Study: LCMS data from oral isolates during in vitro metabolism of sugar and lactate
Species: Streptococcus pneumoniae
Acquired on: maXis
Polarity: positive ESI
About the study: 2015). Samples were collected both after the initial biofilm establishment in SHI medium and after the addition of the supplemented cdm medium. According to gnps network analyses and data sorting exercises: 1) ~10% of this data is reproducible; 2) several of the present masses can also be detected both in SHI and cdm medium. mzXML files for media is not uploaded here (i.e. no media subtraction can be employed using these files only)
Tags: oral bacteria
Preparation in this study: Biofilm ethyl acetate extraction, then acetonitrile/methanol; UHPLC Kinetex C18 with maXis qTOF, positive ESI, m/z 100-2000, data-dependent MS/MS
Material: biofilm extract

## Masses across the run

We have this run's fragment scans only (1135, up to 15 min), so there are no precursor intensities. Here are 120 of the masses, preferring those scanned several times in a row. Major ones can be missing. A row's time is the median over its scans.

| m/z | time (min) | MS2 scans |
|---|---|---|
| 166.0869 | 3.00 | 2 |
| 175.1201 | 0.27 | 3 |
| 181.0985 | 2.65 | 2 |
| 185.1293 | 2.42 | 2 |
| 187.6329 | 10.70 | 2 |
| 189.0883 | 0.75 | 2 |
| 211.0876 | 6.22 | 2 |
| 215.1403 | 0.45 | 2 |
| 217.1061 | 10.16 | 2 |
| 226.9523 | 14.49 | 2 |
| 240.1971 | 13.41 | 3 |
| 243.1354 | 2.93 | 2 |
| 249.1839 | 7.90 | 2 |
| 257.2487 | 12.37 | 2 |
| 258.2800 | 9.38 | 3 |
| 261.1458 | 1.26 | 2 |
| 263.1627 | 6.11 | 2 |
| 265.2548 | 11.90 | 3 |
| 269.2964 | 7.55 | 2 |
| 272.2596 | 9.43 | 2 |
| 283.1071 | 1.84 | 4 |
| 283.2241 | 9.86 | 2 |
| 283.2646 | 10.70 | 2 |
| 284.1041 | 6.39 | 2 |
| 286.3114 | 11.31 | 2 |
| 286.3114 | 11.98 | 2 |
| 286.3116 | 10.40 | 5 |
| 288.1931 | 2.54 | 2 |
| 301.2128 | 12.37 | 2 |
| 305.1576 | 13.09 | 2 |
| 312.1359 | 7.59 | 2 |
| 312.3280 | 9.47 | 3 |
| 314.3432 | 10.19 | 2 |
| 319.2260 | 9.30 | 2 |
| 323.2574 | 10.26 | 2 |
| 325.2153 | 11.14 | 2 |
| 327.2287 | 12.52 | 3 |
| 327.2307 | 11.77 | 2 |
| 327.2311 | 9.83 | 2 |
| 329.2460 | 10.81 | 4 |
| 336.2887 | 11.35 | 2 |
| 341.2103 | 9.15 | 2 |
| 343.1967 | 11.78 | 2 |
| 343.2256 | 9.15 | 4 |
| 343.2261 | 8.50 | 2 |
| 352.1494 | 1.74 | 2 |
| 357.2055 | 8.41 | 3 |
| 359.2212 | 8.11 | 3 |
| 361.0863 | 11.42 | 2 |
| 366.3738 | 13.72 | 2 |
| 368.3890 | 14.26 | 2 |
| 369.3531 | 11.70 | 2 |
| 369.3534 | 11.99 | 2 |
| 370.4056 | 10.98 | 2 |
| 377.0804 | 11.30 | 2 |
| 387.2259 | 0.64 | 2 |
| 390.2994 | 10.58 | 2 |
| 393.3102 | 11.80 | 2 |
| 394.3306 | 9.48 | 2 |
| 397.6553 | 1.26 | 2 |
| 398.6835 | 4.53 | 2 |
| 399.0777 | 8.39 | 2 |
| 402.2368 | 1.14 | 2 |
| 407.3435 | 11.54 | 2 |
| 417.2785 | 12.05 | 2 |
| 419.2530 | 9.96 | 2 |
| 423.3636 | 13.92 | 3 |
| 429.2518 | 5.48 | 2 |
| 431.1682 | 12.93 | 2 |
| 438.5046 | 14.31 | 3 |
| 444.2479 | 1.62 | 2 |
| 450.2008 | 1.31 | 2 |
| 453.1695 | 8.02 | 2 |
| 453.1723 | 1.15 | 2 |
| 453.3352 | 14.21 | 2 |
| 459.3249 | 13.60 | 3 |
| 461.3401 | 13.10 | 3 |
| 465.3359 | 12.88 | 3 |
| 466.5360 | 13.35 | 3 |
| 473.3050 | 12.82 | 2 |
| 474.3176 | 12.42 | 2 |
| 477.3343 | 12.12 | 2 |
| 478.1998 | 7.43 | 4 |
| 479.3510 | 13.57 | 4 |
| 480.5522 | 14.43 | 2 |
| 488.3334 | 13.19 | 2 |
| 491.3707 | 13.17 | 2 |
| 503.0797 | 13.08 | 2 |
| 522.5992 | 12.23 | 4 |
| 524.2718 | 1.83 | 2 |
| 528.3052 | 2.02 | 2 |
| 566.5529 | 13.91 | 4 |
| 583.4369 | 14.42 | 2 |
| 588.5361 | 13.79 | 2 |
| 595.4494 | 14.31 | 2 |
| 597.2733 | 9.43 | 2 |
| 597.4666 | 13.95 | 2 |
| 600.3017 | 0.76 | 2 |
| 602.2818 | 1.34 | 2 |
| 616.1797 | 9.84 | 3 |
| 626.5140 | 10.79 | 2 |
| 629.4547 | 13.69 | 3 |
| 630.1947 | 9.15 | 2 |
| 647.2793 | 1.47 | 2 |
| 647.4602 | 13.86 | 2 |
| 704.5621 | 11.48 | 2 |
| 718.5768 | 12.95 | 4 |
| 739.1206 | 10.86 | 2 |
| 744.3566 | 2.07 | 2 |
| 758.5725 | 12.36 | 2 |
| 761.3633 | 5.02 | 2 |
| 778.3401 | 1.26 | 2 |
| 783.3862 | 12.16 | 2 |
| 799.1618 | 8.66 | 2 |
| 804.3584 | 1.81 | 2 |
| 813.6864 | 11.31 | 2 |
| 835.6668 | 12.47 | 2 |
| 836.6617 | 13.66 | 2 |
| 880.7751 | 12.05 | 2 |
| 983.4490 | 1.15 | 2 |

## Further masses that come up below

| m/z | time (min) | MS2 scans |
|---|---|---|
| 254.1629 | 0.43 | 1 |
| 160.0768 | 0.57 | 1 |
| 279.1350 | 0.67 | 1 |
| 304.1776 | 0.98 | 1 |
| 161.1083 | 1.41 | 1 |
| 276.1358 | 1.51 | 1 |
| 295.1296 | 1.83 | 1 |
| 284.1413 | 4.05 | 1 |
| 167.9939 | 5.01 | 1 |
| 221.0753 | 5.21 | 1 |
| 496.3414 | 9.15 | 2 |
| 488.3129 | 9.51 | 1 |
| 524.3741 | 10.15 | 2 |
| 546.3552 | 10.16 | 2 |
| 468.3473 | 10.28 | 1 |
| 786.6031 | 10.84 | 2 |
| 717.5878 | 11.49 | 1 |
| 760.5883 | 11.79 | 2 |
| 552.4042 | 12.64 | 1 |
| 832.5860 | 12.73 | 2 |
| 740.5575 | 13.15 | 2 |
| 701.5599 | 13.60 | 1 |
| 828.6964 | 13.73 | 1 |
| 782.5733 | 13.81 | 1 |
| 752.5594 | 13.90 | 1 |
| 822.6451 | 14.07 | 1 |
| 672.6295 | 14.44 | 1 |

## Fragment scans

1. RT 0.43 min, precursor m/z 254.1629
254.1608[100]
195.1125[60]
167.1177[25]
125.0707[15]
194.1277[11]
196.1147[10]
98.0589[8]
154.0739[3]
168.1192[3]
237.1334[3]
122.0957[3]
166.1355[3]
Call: Tentatively Verpacamide A, NC(N)=NCCCC1NC(=O)C2CCCN2C1=O or a related isomer (C11H19N5O2, [M+H]+). Class: Carboxylic acids and derivatives.
Fragment ions: 254.1608: C11H20N5O2+ precursor; 237.1334: C11H17N4O2+ loss of NH3; 195.1125: C10H15N2O2+ loss of CH5N3; 194.1277: C10H16N3O+ loss of CH4N2O; 167.1177: C9H15N2O+ loss of C2H5N3O; 166.1355: C9H16N3+ loss of C2H4N2O2; 125.0707: C6H9N2O+ loss of C5H11N3O; 122.0957: C8H12N+ loss of C3H8N4O2; 98.0589: C5H8NO+ loss of C6H12N4O

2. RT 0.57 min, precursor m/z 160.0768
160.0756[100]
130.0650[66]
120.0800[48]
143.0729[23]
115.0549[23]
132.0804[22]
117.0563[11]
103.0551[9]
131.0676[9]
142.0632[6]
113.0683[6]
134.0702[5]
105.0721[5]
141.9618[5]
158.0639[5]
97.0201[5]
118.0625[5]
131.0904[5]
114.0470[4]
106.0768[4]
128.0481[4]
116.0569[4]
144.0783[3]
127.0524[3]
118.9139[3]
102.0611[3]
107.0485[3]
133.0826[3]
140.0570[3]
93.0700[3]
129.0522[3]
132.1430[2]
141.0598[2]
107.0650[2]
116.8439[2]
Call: [M+H]+ of C10H9NO; best candidate, uncertain: quinolin-4-ylmethanol, OCc1ccnc2ccccc12. Class: Quinolines and derivatives.
Fragment ions: 160.0756: C10H10NO+ precursor; 142.0632: C10H8N+ loss of H2O; 132.0804: C9H10N+ loss of CO; 130.0650: C9H8N+ loss of CH2O; 128.0481: C9H6N+ loss of CH4O; 115.0549: C9H7+ loss of CH3NO; 107.0485: C7H7O+ loss of C3H3N; 103.0551: C8H7+ loss of C2H3NO; 93.0700: C7H9+ loss of C3HNO
Candidates for C10H9NO [M+H]+, with the chance of each: quinolin-4-ylmethanol, OCc1ccnc2ccccc12 0.56; not listed 0.44

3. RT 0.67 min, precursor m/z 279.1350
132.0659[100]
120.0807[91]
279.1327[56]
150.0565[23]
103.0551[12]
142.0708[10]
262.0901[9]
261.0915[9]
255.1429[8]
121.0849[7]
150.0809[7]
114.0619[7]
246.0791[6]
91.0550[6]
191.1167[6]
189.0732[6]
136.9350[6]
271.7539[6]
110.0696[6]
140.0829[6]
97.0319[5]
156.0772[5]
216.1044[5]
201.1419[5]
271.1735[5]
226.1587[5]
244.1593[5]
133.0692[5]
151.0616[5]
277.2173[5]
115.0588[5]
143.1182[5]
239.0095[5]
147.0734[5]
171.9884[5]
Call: Tentatively NC(Cc1ccccc1)C(=O)N1CC(O)CC1C(=O)O or a related isomer (C14H18N2O4, [M+H]+). Class: Carboxylic acids and derivatives.
Fragment ions: 279.1327: C14H19N2O4+ precursor; 191.1167: C11H15N2O+ loss of C3H4O3; 150.0565: C8H8NO2+ loss of C6H11NO2; 143.1182: C7H15N2O+ loss of C7H4O3; 132.0659: C5H10NO3+ loss of C9H9NO; 120.0807: C8H10N+ loss of C6H9NO4; 103.0551: C8H7+ loss of C6H12N2O4; 91.0550: C7H7+ loss of C7H12N2O4

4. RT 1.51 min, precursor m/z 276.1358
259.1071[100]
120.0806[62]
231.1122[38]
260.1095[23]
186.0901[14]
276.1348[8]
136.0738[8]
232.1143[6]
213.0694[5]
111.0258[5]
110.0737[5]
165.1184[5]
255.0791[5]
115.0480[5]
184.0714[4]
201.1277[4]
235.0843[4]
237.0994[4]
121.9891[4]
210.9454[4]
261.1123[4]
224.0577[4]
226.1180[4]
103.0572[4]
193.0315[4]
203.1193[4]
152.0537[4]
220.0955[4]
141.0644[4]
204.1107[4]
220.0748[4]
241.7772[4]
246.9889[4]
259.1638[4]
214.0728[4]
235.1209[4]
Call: Tentatively Cyclo(S-Phe-S-Gln), NC(=O)CCC1NC(=O)C(Cc2ccccc2)NC1=O or a related isomer (C14H17N3O3, [M+H]+). Class: Carboxylic acids and derivatives.
Fragment ions: 276.1348: C14H18N3O3+ precursor; 259.1071: C14H15N2O3+ loss of NH3; 231.1122: C13H15N2O2+ loss of CH3NO; 226.1180: C10H16N3O3+ loss of C4H2; 186.0901: C12H12NO+ loss of C2H6N2O2; 184.0714: C7H10N3O3+ loss of C7H8; 136.0738: C8H10NO+ loss of C6H8N2O2; 120.0806: C8H10N+ loss of C6H8N2O3

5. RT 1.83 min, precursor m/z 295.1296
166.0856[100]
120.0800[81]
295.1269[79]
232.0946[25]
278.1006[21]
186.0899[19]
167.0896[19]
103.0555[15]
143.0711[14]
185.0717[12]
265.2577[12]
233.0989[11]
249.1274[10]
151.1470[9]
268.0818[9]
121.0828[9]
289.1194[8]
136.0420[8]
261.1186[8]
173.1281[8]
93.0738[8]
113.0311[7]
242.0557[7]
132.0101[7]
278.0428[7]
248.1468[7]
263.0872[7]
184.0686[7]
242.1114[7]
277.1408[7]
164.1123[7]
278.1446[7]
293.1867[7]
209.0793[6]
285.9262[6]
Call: [M+H]+ of C14H18N2O5; best candidate, uncertain: Glutamylphenylalanine, NC(CCC(=O)NC(Cc1ccccc1)C(=O)O)C(=O)O.
Fragment ions: 295.1269: C14H19N2O5+ precursor; 278.1006: C14H16NO5+ loss of NH3; 232.0946: C13H14NO3+ loss of CH5NO2; 209.0793: C11H13O4+ loss of C3H6N2O; 186.0899: C12H12NO+ loss of C2H7NO4; 185.0717: C11H9N2O+; 166.0856: C9H12NO2+ loss of C5H7NO3; 151.1470: C11H19+ loss of C3N2O5; 143.0711: C7H11O3+ loss of C7H8N2O2; 120.0800: C8H10N+ loss of C6H9NO5; 103.0555: C8H7+ loss of C6H12N2O5
Candidates for C14H18N2O5 [M+H]+, with the chance of each: Glutamylphenylalanine, NC(CCC(=O)NC(Cc1ccccc1)C(=O)O)C(=O)O 0.62; not listed 0.38

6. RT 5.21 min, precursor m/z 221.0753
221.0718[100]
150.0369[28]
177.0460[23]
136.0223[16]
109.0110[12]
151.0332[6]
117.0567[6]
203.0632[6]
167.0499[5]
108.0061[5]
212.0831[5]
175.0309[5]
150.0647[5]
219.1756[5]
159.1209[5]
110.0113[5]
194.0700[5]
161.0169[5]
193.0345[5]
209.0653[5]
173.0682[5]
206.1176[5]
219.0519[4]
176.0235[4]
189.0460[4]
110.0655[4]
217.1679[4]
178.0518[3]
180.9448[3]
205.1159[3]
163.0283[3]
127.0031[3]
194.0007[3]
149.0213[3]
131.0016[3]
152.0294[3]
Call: Likely 2-(4-Morpholinyl)benzothiazole, c1ccc2sc(N3CCOCC3)nc2c1 (C11H12N2OS, [M+H]+). Class: Benzothiazoles.
Fragment ions: 221.0718: C11H13N2OS+ precursor; 203.0632: C11H11N2S+ loss of H2O; 189.0460: C10H9N2S+ loss of CH4O; 177.0460: C9H9N2S+ loss of C2H4O; 175.0309: C9H7N2S+ loss of C2H6O; 161.0169: C8H5N2S+ loss of C3H8O; 151.0332: C7H7N2S+ loss of C4H6O; 150.0369: C8H8NS+ loss of C3H5NO; 136.0223: C7H6NS+ loss of C4H7NO; 109.0110: C6H5S+ loss of C5H8N2O
Candidates for C11H12N2OS [M+H]+, with the chance of each: 2-(4-Morpholinyl)benzothiazole, c1ccc2sc(N3CCOCC3)nc2c1 0.77; not listed 0.23

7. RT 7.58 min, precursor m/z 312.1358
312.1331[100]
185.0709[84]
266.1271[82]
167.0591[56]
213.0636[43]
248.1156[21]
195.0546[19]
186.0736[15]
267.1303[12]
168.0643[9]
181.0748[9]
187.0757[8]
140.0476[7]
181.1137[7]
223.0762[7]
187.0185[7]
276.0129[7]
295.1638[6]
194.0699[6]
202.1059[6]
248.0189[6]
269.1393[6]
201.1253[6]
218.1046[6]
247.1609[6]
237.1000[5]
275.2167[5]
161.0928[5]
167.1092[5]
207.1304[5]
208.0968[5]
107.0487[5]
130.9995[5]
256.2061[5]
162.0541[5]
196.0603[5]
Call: [M+H]+ of C17H17N3O3; best candidate, uncertain: CC(C)C(NC(=O)c1cc2c(cn1)[nH]c1ccccc12)C(=O)O.
Fragment ions: 312.1331: C17H18N3O3+ precursor; 266.1271: C16H16N3O+ loss of CH2O2; 237.1000: C15H13N2O+ loss of C2H5NO2; 223.0762: C15H11O2+ loss of C2H7N3O; 213.0636: C12H9N2O2+ loss of C5H9NO; 208.0968: C11H14NO3+ loss of C6H4N2; 195.0546: C12H7N2O+ loss of C5H11NO2; 194.0699: C12H8N3+ loss of C5H10O3; 185.0709: C11H9N2O+ loss of C6H9NO2; 181.0748: C12H9N2+ loss of C5H9NO3; 167.0591: C11H7N2+ loss of C6H11NO3; 162.0541: C9H8NO2+ loss of C8H10N2O; 140.0476: C10H6N+ loss of C7H12N2O3; 107.0487: C7H7O+
Candidates for C17H17N3O3 [M+H]+, with the chance of each: CC(C)C(NC(=O)c1cc2c(cn1)[nH]c1ccccc12)C(=O)O 0.54; CC(C)C(NC(=O)c1nccc2c1[nH]c1ccccc12)C(=O)O (in silico) 0.05; not listed 0.41

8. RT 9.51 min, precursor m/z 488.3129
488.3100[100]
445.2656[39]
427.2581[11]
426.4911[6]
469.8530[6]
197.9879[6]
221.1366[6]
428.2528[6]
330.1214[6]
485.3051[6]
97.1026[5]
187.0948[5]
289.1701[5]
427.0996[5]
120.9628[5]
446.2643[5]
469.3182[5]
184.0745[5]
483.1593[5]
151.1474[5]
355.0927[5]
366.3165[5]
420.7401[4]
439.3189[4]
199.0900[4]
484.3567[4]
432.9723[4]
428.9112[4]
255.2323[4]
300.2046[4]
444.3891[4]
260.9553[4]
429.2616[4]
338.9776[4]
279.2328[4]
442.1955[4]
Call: A weak lead: LPE O-18:1, C23H48NO6P, [M+Na]+.
Fragment ions: 488.3100: C23H48NNaO6P+ precursor; 446.2643: C20H42NNaO6P+ loss of C3H6; 445.2656: C21H43NaO6P+ loss of C2H5N; 439.3189: C22H48O6P+ loss of CNNa; 428.2528: C20H40NNaO5P+ loss of C3H8O; 427.2581: C21H41NaO5P+ loss of C2H7NO; 366.3165: C19H45NO3P+ loss of C4H3NaO3; 279.2328: C18H31O2+; 255.2323: C16H31O2+; 151.1474: C11H19+; 97.1026: C7H13+

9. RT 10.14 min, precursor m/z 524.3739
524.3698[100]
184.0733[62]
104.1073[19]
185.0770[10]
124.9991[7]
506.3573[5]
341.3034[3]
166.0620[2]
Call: [M+H]+ of LPC 18:0, C26H54NO7P (rule-based lipid annotation). Branching and the place of the chain on the backbone are not determined.
Fragment ions: 524.3698: C26H55NO7P+ precursor; 506.3573: C26H53NO6P+ loss of H2O; 341.3034: C21H41O3+ loss of C5H14NO4P; 124.9991: C2H6O4P+; 104.1073: C5H14NO+

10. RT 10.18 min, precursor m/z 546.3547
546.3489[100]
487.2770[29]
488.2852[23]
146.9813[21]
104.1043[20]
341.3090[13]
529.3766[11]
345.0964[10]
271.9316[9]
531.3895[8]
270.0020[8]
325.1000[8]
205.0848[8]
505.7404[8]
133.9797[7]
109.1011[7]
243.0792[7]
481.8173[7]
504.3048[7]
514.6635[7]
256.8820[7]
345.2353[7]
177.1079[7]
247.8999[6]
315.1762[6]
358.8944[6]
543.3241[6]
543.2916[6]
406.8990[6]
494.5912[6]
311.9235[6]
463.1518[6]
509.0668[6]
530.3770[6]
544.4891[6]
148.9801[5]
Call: Elutes with scan 9, and together they fit one molecule, C26H54NO7P, as [M+H]+ there and [M+Na]+ here. A weak lead: LPC 18:0 or its isomer PC O-18:0, C26H54NO7P, [M+Na]+.

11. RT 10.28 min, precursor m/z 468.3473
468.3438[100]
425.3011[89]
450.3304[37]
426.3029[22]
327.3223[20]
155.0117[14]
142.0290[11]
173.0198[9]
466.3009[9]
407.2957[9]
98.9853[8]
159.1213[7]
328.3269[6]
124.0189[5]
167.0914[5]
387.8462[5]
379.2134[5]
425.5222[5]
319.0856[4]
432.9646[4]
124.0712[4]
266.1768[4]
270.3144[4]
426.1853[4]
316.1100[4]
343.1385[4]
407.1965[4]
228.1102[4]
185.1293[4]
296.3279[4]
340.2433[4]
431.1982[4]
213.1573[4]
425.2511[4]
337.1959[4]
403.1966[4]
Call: Probably LPE O-18:0, C23H50NO6P, as [M+H]+. A better scan would help confirm this.
Fragment ions: 468.3438: C23H51NO6P+ precursor; 450.3304: C23H49NO5P+ loss of H2O; 425.3011: C21H46O6P+ loss of C2H5N; 407.2957: C21H44O5P+ loss of C2H7NO; 327.3223: C21H43O2+ loss of C2H8NO4P; 296.3279: C20H42N+ loss of C3H9O6P; 270.3144: C18H40N+ loss of C5H11O6P; 173.0198: C3H10O6P+; 98.9853: H4O4P+

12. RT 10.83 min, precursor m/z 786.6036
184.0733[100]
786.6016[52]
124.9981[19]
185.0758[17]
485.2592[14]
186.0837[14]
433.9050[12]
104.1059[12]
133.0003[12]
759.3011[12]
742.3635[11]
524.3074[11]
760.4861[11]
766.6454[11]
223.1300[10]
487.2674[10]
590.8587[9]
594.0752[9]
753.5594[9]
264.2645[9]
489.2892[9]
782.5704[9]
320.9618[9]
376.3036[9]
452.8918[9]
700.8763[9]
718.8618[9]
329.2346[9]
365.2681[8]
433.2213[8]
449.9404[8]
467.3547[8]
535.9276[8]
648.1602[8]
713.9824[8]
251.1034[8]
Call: [M+H]+ of PC 36:2, C44H84NO8P (rule-based lipid annotation).
Fragment ions: 786.6016: C44H85NO8P+ precursor; 376.3036: C20H42NO5+; 365.2681: C22H37O4+; 223.1300: C13H19O3+; 124.9981: C2H6O4P+; 104.1059: C5H14NO+

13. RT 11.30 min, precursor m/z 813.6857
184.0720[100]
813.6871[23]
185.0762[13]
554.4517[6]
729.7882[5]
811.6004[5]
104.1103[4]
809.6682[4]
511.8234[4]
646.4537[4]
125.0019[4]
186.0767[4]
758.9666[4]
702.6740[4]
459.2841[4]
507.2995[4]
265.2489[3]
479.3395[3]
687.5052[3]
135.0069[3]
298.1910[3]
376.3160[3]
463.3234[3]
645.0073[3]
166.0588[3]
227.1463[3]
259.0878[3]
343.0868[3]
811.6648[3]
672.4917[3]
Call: sphingomyelin; SM 42:2;O2; C47H93N2O6P; [M+H]+.
Fragment ions: 813.6871: C47H94N2O6P+ precursor; 554.4517: C29H65NO6P+; 184.0720: C5H15NO4P+

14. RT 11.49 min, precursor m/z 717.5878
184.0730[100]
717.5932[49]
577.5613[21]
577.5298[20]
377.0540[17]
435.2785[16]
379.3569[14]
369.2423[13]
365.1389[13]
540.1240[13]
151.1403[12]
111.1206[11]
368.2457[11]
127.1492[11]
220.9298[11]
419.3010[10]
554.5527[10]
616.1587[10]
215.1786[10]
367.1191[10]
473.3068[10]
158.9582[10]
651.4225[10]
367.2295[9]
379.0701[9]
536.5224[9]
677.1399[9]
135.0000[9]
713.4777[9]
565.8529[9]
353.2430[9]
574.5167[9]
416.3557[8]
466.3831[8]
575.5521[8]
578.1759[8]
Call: A weak lead: SM 35:1;O2, C40H81N2O6P, [M+H]+. A better scan would help confirm this.
Fragment ions: 717.5932: C40H82N2O6P+ precursor; 554.5527: C35H72NO3+ loss of C5H10NO3P; 536.5224: C38H66N+; 419.3010: C21H44N2O4P+; 379.3569: C25H47O2+; 215.1786: C16H23+; 184.0730: C5H15NO4P+; 127.1492: C9H19+

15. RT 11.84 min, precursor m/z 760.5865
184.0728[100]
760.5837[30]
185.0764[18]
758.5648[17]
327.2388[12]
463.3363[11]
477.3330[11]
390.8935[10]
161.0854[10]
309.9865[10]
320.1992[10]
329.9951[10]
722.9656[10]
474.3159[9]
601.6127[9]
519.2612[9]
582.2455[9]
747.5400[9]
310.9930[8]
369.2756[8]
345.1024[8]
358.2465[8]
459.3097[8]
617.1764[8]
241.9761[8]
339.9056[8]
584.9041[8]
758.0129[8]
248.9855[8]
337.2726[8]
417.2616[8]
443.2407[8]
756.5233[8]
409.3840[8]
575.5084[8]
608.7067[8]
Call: Level 3: PC 34:1 | C42H82NO8P | [M+H]+.
Fragment ions: 760.5837: C42H83NO8P+ precursor; 477.3330: C25H50O6P+; 474.3159: C21H49NO8P+; 459.3097: C21H48O8P+; 409.3840: C30H49+; 358.2465: C19H37NO3P+; 337.2726: C21H37O3+; 184.0728: C5H15NO4P+

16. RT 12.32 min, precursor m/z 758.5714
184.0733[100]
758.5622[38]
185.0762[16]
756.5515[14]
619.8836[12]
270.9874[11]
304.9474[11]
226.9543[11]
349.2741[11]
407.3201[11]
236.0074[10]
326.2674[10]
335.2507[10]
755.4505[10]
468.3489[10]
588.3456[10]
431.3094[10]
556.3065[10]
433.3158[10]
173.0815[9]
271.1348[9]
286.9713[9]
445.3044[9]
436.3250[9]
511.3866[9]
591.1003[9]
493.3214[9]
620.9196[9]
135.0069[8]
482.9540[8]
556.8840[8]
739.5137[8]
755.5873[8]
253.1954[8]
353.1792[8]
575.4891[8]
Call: PC 34:2, C42H80NO8P, [M+H]+; phosphatidylcholine by its class-specific fragments.
Fragment ions: 758.5622: C42H81NO8P+ precursor; 511.3866: C30H56O4P+; 445.3044: C24H46O5P+; 349.2741: C22H37O3+; 326.2674: C19H36NO3+; 253.1954: C19H25+; 173.0815: C8H13O4+

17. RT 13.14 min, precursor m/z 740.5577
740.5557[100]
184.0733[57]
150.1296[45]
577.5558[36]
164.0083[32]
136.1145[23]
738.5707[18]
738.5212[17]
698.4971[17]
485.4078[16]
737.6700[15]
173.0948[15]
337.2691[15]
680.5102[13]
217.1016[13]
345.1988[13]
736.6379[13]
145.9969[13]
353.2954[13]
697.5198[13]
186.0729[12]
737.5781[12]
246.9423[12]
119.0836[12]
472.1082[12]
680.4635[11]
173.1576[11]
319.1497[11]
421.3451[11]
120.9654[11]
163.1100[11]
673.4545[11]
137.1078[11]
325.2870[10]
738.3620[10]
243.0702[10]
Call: [M+H]+ of PC O-34:4, C42H78NO7P (rule-based lipid annotation).
Fragment ions: 740.5557: C42H79NO7P+ precursor; 697.5198: C40H74O7P+ loss of C2H5N; 577.5558: C38H73O3+ loss of C4H6NO4P; 485.4078: C29H58O3P+; 421.3451: C23H50O4P+; 337.2691: C21H37O3+; 325.2870: C24H37+; 217.1016: C17H13+; 173.0948: C12H13O+; 163.1100: C11H15O+; 119.0836: C9H11+

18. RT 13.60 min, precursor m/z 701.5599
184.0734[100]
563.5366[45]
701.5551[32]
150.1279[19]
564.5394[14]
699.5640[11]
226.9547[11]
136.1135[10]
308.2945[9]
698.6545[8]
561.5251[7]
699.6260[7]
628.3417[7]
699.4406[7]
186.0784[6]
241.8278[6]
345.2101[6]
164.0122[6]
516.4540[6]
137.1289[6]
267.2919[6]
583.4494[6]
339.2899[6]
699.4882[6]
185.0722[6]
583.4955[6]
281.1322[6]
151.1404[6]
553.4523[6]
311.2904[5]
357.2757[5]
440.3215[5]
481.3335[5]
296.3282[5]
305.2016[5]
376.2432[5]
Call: [M+H]+ of SM 34:2;O2, C39H77N2O6P (rule-based lipid annotation).
Fragment ions: 701.5551: C39H78N2O6P+ precursor; 583.4494: C34H64O5P+ loss of C5H14N2O; 516.4540: C30H63NO3P+ loss of C9H15NO3; 481.3335: C23H50N2O6P+; 311.2904: C20H39O2+; 308.2945: C20H38NO+; 296.3282: C20H42N+; 150.1279: C10H16N+; 136.1135: C9H14N+

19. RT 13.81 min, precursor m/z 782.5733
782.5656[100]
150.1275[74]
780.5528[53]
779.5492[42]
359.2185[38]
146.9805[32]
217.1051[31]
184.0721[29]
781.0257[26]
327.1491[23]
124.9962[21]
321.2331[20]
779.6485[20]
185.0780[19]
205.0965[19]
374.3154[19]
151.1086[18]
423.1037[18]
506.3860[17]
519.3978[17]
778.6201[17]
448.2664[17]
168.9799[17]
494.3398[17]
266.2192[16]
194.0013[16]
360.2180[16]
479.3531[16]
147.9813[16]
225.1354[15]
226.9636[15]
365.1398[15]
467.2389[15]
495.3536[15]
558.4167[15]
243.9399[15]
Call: Probably PC 36:4, C44H80NO8P, as [M+H]+.
Fragment ions: 782.5656: C44H81NO8P+ precursor; 506.3860: C30H52NO5+; 494.3398: C28H49NO4P+; 217.1051: C10H17O5+; 205.0965: C9H18O3P+; 194.0013: C8H5NO3P+; 184.0721: C5H15NO4P+; 150.1275: C10H16N+

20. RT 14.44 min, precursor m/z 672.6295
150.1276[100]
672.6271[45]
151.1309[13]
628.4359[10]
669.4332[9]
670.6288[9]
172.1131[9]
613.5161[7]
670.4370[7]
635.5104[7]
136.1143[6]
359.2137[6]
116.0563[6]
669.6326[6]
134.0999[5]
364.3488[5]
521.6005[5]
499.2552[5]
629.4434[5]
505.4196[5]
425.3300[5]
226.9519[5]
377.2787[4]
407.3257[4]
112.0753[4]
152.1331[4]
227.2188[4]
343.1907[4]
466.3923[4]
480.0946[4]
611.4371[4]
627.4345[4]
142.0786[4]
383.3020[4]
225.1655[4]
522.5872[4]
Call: A weak lead: Cer 42:1;O2, C42H83NO3, [M+Na]+. This ion alone may not settle the call.
Fragment ions: 672.6271: C42H83NNaO3+ precursor; 521.6005: C37H77+ loss of C5H6NNaO3; 150.1276: C10H16N+; 112.0753: C6H10NO+

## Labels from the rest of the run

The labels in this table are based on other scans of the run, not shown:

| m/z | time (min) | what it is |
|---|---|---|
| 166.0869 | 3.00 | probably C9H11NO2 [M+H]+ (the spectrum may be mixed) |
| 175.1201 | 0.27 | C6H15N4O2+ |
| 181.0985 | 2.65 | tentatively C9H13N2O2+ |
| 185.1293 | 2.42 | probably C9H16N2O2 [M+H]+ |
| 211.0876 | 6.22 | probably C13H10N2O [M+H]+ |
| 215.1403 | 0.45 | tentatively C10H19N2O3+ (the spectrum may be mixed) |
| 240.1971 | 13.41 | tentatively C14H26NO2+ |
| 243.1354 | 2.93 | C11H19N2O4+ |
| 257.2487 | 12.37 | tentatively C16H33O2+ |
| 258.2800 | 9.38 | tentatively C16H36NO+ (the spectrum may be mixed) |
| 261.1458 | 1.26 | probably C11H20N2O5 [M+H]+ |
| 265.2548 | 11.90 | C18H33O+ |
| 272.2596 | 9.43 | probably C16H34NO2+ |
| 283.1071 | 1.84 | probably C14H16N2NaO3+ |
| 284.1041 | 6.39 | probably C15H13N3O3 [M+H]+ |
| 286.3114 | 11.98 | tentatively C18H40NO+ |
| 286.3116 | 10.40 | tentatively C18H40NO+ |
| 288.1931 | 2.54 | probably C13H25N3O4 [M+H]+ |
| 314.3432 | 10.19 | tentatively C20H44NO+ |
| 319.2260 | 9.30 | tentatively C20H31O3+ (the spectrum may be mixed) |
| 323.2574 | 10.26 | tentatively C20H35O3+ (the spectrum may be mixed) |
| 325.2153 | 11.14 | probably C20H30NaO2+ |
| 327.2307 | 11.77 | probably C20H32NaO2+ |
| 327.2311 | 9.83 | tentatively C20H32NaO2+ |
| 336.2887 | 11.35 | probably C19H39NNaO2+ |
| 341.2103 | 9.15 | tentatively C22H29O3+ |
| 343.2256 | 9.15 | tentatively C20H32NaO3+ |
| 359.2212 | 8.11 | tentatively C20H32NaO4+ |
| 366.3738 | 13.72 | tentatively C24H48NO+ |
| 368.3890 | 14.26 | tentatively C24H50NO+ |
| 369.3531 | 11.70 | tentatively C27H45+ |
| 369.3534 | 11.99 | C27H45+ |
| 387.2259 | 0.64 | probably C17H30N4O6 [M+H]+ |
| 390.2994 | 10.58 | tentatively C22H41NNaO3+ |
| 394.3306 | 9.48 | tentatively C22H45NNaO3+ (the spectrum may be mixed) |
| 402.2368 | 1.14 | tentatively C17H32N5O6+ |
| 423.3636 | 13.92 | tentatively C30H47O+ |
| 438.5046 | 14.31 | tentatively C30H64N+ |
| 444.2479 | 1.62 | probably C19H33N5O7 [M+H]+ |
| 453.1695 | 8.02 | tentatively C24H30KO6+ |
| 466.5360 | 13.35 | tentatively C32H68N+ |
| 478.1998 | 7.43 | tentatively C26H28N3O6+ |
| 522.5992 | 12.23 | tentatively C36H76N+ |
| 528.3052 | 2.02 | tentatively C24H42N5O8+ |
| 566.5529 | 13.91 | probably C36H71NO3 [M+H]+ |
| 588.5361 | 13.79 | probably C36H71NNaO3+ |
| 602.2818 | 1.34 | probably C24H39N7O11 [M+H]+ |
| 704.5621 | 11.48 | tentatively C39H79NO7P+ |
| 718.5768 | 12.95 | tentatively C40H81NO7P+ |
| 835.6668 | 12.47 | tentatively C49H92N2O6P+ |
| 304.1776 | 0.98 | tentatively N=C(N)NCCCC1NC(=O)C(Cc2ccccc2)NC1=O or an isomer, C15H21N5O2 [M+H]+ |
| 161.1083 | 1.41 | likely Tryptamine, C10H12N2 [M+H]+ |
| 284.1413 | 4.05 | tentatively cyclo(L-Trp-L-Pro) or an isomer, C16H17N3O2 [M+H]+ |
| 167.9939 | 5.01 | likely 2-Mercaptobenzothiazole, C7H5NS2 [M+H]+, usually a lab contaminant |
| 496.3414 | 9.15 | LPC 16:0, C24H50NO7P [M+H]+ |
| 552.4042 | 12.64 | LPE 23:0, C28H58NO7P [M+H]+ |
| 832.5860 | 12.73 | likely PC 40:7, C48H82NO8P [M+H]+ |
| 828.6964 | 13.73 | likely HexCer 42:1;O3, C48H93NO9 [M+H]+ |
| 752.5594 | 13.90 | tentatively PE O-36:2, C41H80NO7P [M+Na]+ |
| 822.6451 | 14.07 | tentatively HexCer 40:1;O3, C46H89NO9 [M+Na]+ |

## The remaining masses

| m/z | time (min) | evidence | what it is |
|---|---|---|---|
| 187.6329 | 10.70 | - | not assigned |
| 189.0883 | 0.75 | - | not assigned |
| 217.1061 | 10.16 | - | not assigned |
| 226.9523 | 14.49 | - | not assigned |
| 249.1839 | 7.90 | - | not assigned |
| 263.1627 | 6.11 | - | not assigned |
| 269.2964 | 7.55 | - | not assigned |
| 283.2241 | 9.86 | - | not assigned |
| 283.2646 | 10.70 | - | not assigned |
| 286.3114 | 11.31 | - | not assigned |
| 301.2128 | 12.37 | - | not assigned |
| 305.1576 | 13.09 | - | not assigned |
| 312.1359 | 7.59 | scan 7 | tentatively CC(C)C(NC(=O)c1cc2c(cn1)[nH]c1ccccc12)C(=O)O, C17H17N3O3 [M+H]+ |
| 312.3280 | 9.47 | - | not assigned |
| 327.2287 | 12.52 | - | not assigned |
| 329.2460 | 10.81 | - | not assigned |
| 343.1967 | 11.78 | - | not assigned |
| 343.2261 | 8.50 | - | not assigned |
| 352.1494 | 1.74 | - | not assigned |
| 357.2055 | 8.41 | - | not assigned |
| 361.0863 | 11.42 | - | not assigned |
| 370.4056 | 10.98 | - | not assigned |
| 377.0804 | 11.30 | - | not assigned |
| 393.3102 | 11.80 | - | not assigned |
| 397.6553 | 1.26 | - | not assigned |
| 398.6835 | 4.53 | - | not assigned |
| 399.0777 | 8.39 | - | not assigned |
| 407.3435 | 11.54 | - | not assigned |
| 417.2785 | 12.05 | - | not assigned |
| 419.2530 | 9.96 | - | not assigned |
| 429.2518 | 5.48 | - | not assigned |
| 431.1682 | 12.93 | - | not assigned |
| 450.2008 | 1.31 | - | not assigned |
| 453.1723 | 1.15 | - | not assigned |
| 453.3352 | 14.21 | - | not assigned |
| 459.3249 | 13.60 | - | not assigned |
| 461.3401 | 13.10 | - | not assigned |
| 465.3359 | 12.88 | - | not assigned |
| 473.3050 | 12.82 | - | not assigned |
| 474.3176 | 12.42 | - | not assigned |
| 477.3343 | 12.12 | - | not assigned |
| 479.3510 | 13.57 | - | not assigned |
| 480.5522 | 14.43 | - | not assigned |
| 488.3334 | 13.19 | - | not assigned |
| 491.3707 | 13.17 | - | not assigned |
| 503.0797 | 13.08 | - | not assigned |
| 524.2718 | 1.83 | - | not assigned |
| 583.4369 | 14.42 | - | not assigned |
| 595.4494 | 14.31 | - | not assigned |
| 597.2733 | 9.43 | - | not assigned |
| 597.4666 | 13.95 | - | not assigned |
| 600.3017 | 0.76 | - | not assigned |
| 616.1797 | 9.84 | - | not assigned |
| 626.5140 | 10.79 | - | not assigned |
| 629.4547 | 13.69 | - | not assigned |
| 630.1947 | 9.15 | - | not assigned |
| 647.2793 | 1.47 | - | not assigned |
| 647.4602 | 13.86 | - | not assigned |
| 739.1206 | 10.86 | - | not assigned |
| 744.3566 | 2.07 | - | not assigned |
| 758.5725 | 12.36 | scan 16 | PC 34:2, C42H80NO8P [M+H]+ |
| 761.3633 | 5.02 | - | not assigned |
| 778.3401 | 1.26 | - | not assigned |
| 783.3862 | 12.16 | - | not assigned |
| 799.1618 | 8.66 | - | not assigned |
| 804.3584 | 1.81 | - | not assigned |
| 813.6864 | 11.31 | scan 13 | SM 42:2;O2, C47H93N2O6P [M+H]+ |
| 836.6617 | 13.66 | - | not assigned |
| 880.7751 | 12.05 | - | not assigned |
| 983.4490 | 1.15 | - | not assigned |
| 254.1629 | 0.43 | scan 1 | tentatively Verpacamide A or an isomer, C11H19N5O2 [M+H]+ |
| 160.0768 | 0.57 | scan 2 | tentatively quinolin-4-ylmethanol, C10H9NO [M+H]+ |
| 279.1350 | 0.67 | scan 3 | tentatively NC(Cc1ccccc1)C(=O)N1CC(O)CC1C(=O)O or an isomer, C14H18N2O4 [M+H]+ |
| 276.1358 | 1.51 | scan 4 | tentatively Cyclo(S-Phe-S-Gln) or an isomer, C14H17N3O3 [M+H]+ |
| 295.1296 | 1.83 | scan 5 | tentatively Glutamylphenylalanine, C14H18N2O5 [M+H]+ |
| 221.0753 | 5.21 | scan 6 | likely 2-(4-Morpholinyl)benzothiazole, C11H12N2OS [M+H]+, usually a lab contaminant |
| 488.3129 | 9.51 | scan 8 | tentatively LPE O-18:1, C23H48NO6P [M+Na]+ |
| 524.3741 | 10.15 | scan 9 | LPC 18:0, C26H54NO7P [M+H]+ |
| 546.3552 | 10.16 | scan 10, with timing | probably [M+Na]+ of the molecule that gives 524.3741 (LPC 18:0) |
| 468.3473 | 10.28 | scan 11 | likely LPE O-18:0, C23H50NO6P [M+H]+ |
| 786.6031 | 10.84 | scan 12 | PC 36:2, C44H84NO8P [M+H]+ |
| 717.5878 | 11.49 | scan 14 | tentatively SM 35:1;O2, C40H81N2O6P [M+H]+ |
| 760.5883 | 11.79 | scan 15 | PC 34:1, C42H82NO8P [M+H]+ |
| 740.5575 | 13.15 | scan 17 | PC O-34:4, C42H78NO7P [M+H]+ |
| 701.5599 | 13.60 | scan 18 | SM 34:2;O2, C39H77N2O6P [M+H]+ |
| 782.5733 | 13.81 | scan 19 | likely PC 36:4, C44H80NO8P [M+H]+ |
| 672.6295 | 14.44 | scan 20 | tentatively Cer 42:1;O2, C42H83NO3 [M+Na]+ |

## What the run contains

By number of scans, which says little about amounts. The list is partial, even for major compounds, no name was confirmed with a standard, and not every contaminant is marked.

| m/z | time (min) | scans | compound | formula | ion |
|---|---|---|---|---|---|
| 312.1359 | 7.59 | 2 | tentatively CC(C)C(NC(=O)c1cc2c(cn1)[nH]c1ccccc12)C(=O)O | C17H17N3O3 | [M+H]+ |
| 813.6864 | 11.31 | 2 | SM 42:2;O2 | C47H93N2O6P | [M+H]+ |
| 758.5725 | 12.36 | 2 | PC 34:2 | C42H80NO8P | [M+H]+ |
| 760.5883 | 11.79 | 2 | PC 34:1 | C42H82NO8P | [M+H]+ |
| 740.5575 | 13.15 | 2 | PC O-34:4 | C42H78NO7P | [M+H]+ |
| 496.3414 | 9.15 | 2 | LPC 16:0 | C24H50NO7P | [M+H]+ |
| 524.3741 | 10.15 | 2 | LPC 18:0 | C26H54NO7P | [M+H]+ |
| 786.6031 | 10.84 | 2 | PC 36:2 | C44H84NO8P | [M+H]+ |
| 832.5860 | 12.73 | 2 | likely PC 40:7 | C48H82NO8P | [M+H]+ |
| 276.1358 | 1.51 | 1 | tentatively Cyclo(S-Phe-S-Gln) or an isomer | C14H17N3O3 | [M+H]+ |
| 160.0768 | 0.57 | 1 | tentatively quinolin-4-ylmethanol | C10H9NO | [M+H]+ |
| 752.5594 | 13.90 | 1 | tentatively PE O-36:2 | C41H80NO7P | [M+Na]+ |
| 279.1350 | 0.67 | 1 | tentatively NC(Cc1ccccc1)C(=O)N1CC(O)CC1C(=O)O or an isomer | C14H18N2O4 | [M+H]+ |
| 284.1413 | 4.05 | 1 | tentatively cyclo(L-Trp-L-Pro) or an isomer | C16H17N3O2 | [M+H]+ |
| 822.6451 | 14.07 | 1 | tentatively HexCer 40:1;O3 | C46H89NO9 | [M+Na]+ |
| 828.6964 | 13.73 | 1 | likely HexCer 42:1;O3 | C48H93NO9 | [M+H]+ |
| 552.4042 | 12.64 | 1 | LPE 23:0 | C28H58NO7P | [M+H]+ |
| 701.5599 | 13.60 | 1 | SM 34:2;O2 | C39H77N2O6P | [M+H]+ |
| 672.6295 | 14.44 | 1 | tentatively Cer 42:1;O2 | C42H83NO3 | [M+Na]+ |
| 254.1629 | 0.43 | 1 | tentatively Verpacamide A or an isomer | C11H19N5O2 | [M+H]+ |
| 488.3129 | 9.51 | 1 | tentatively LPE O-18:1 | C23H48NO6P | [M+Na]+ |
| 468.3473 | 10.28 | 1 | likely LPE O-18:0 | C23H50NO6P | [M+H]+ |
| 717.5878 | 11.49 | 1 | tentatively SM 35:1;O2 | C40H81N2O6P | [M+H]+ |
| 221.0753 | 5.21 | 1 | likely 2-(4-Morpholinyl)benzothiazole, usually a lab contaminant | C11H12N2OS | [M+H]+ |
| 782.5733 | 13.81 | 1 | likely PC 36:4 | C44H80NO8P | [M+H]+ |
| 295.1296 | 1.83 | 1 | tentatively Glutamylphenylalanine | C14H18N2O5 | [M+H]+ |
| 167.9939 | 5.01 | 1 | likely 2-Mercaptobenzothiazole, usually a lab contaminant | C7H5NS2 | [M+H]+ |
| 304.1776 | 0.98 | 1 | tentatively N=C(N)NCCCC1NC(=O)C(Cc2ccccc2)NC1=O or an isomer | C15H21N5O2 | [M+H]+ |
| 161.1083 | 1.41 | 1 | likely Tryptamine | C10H12N2 | [M+H]+ |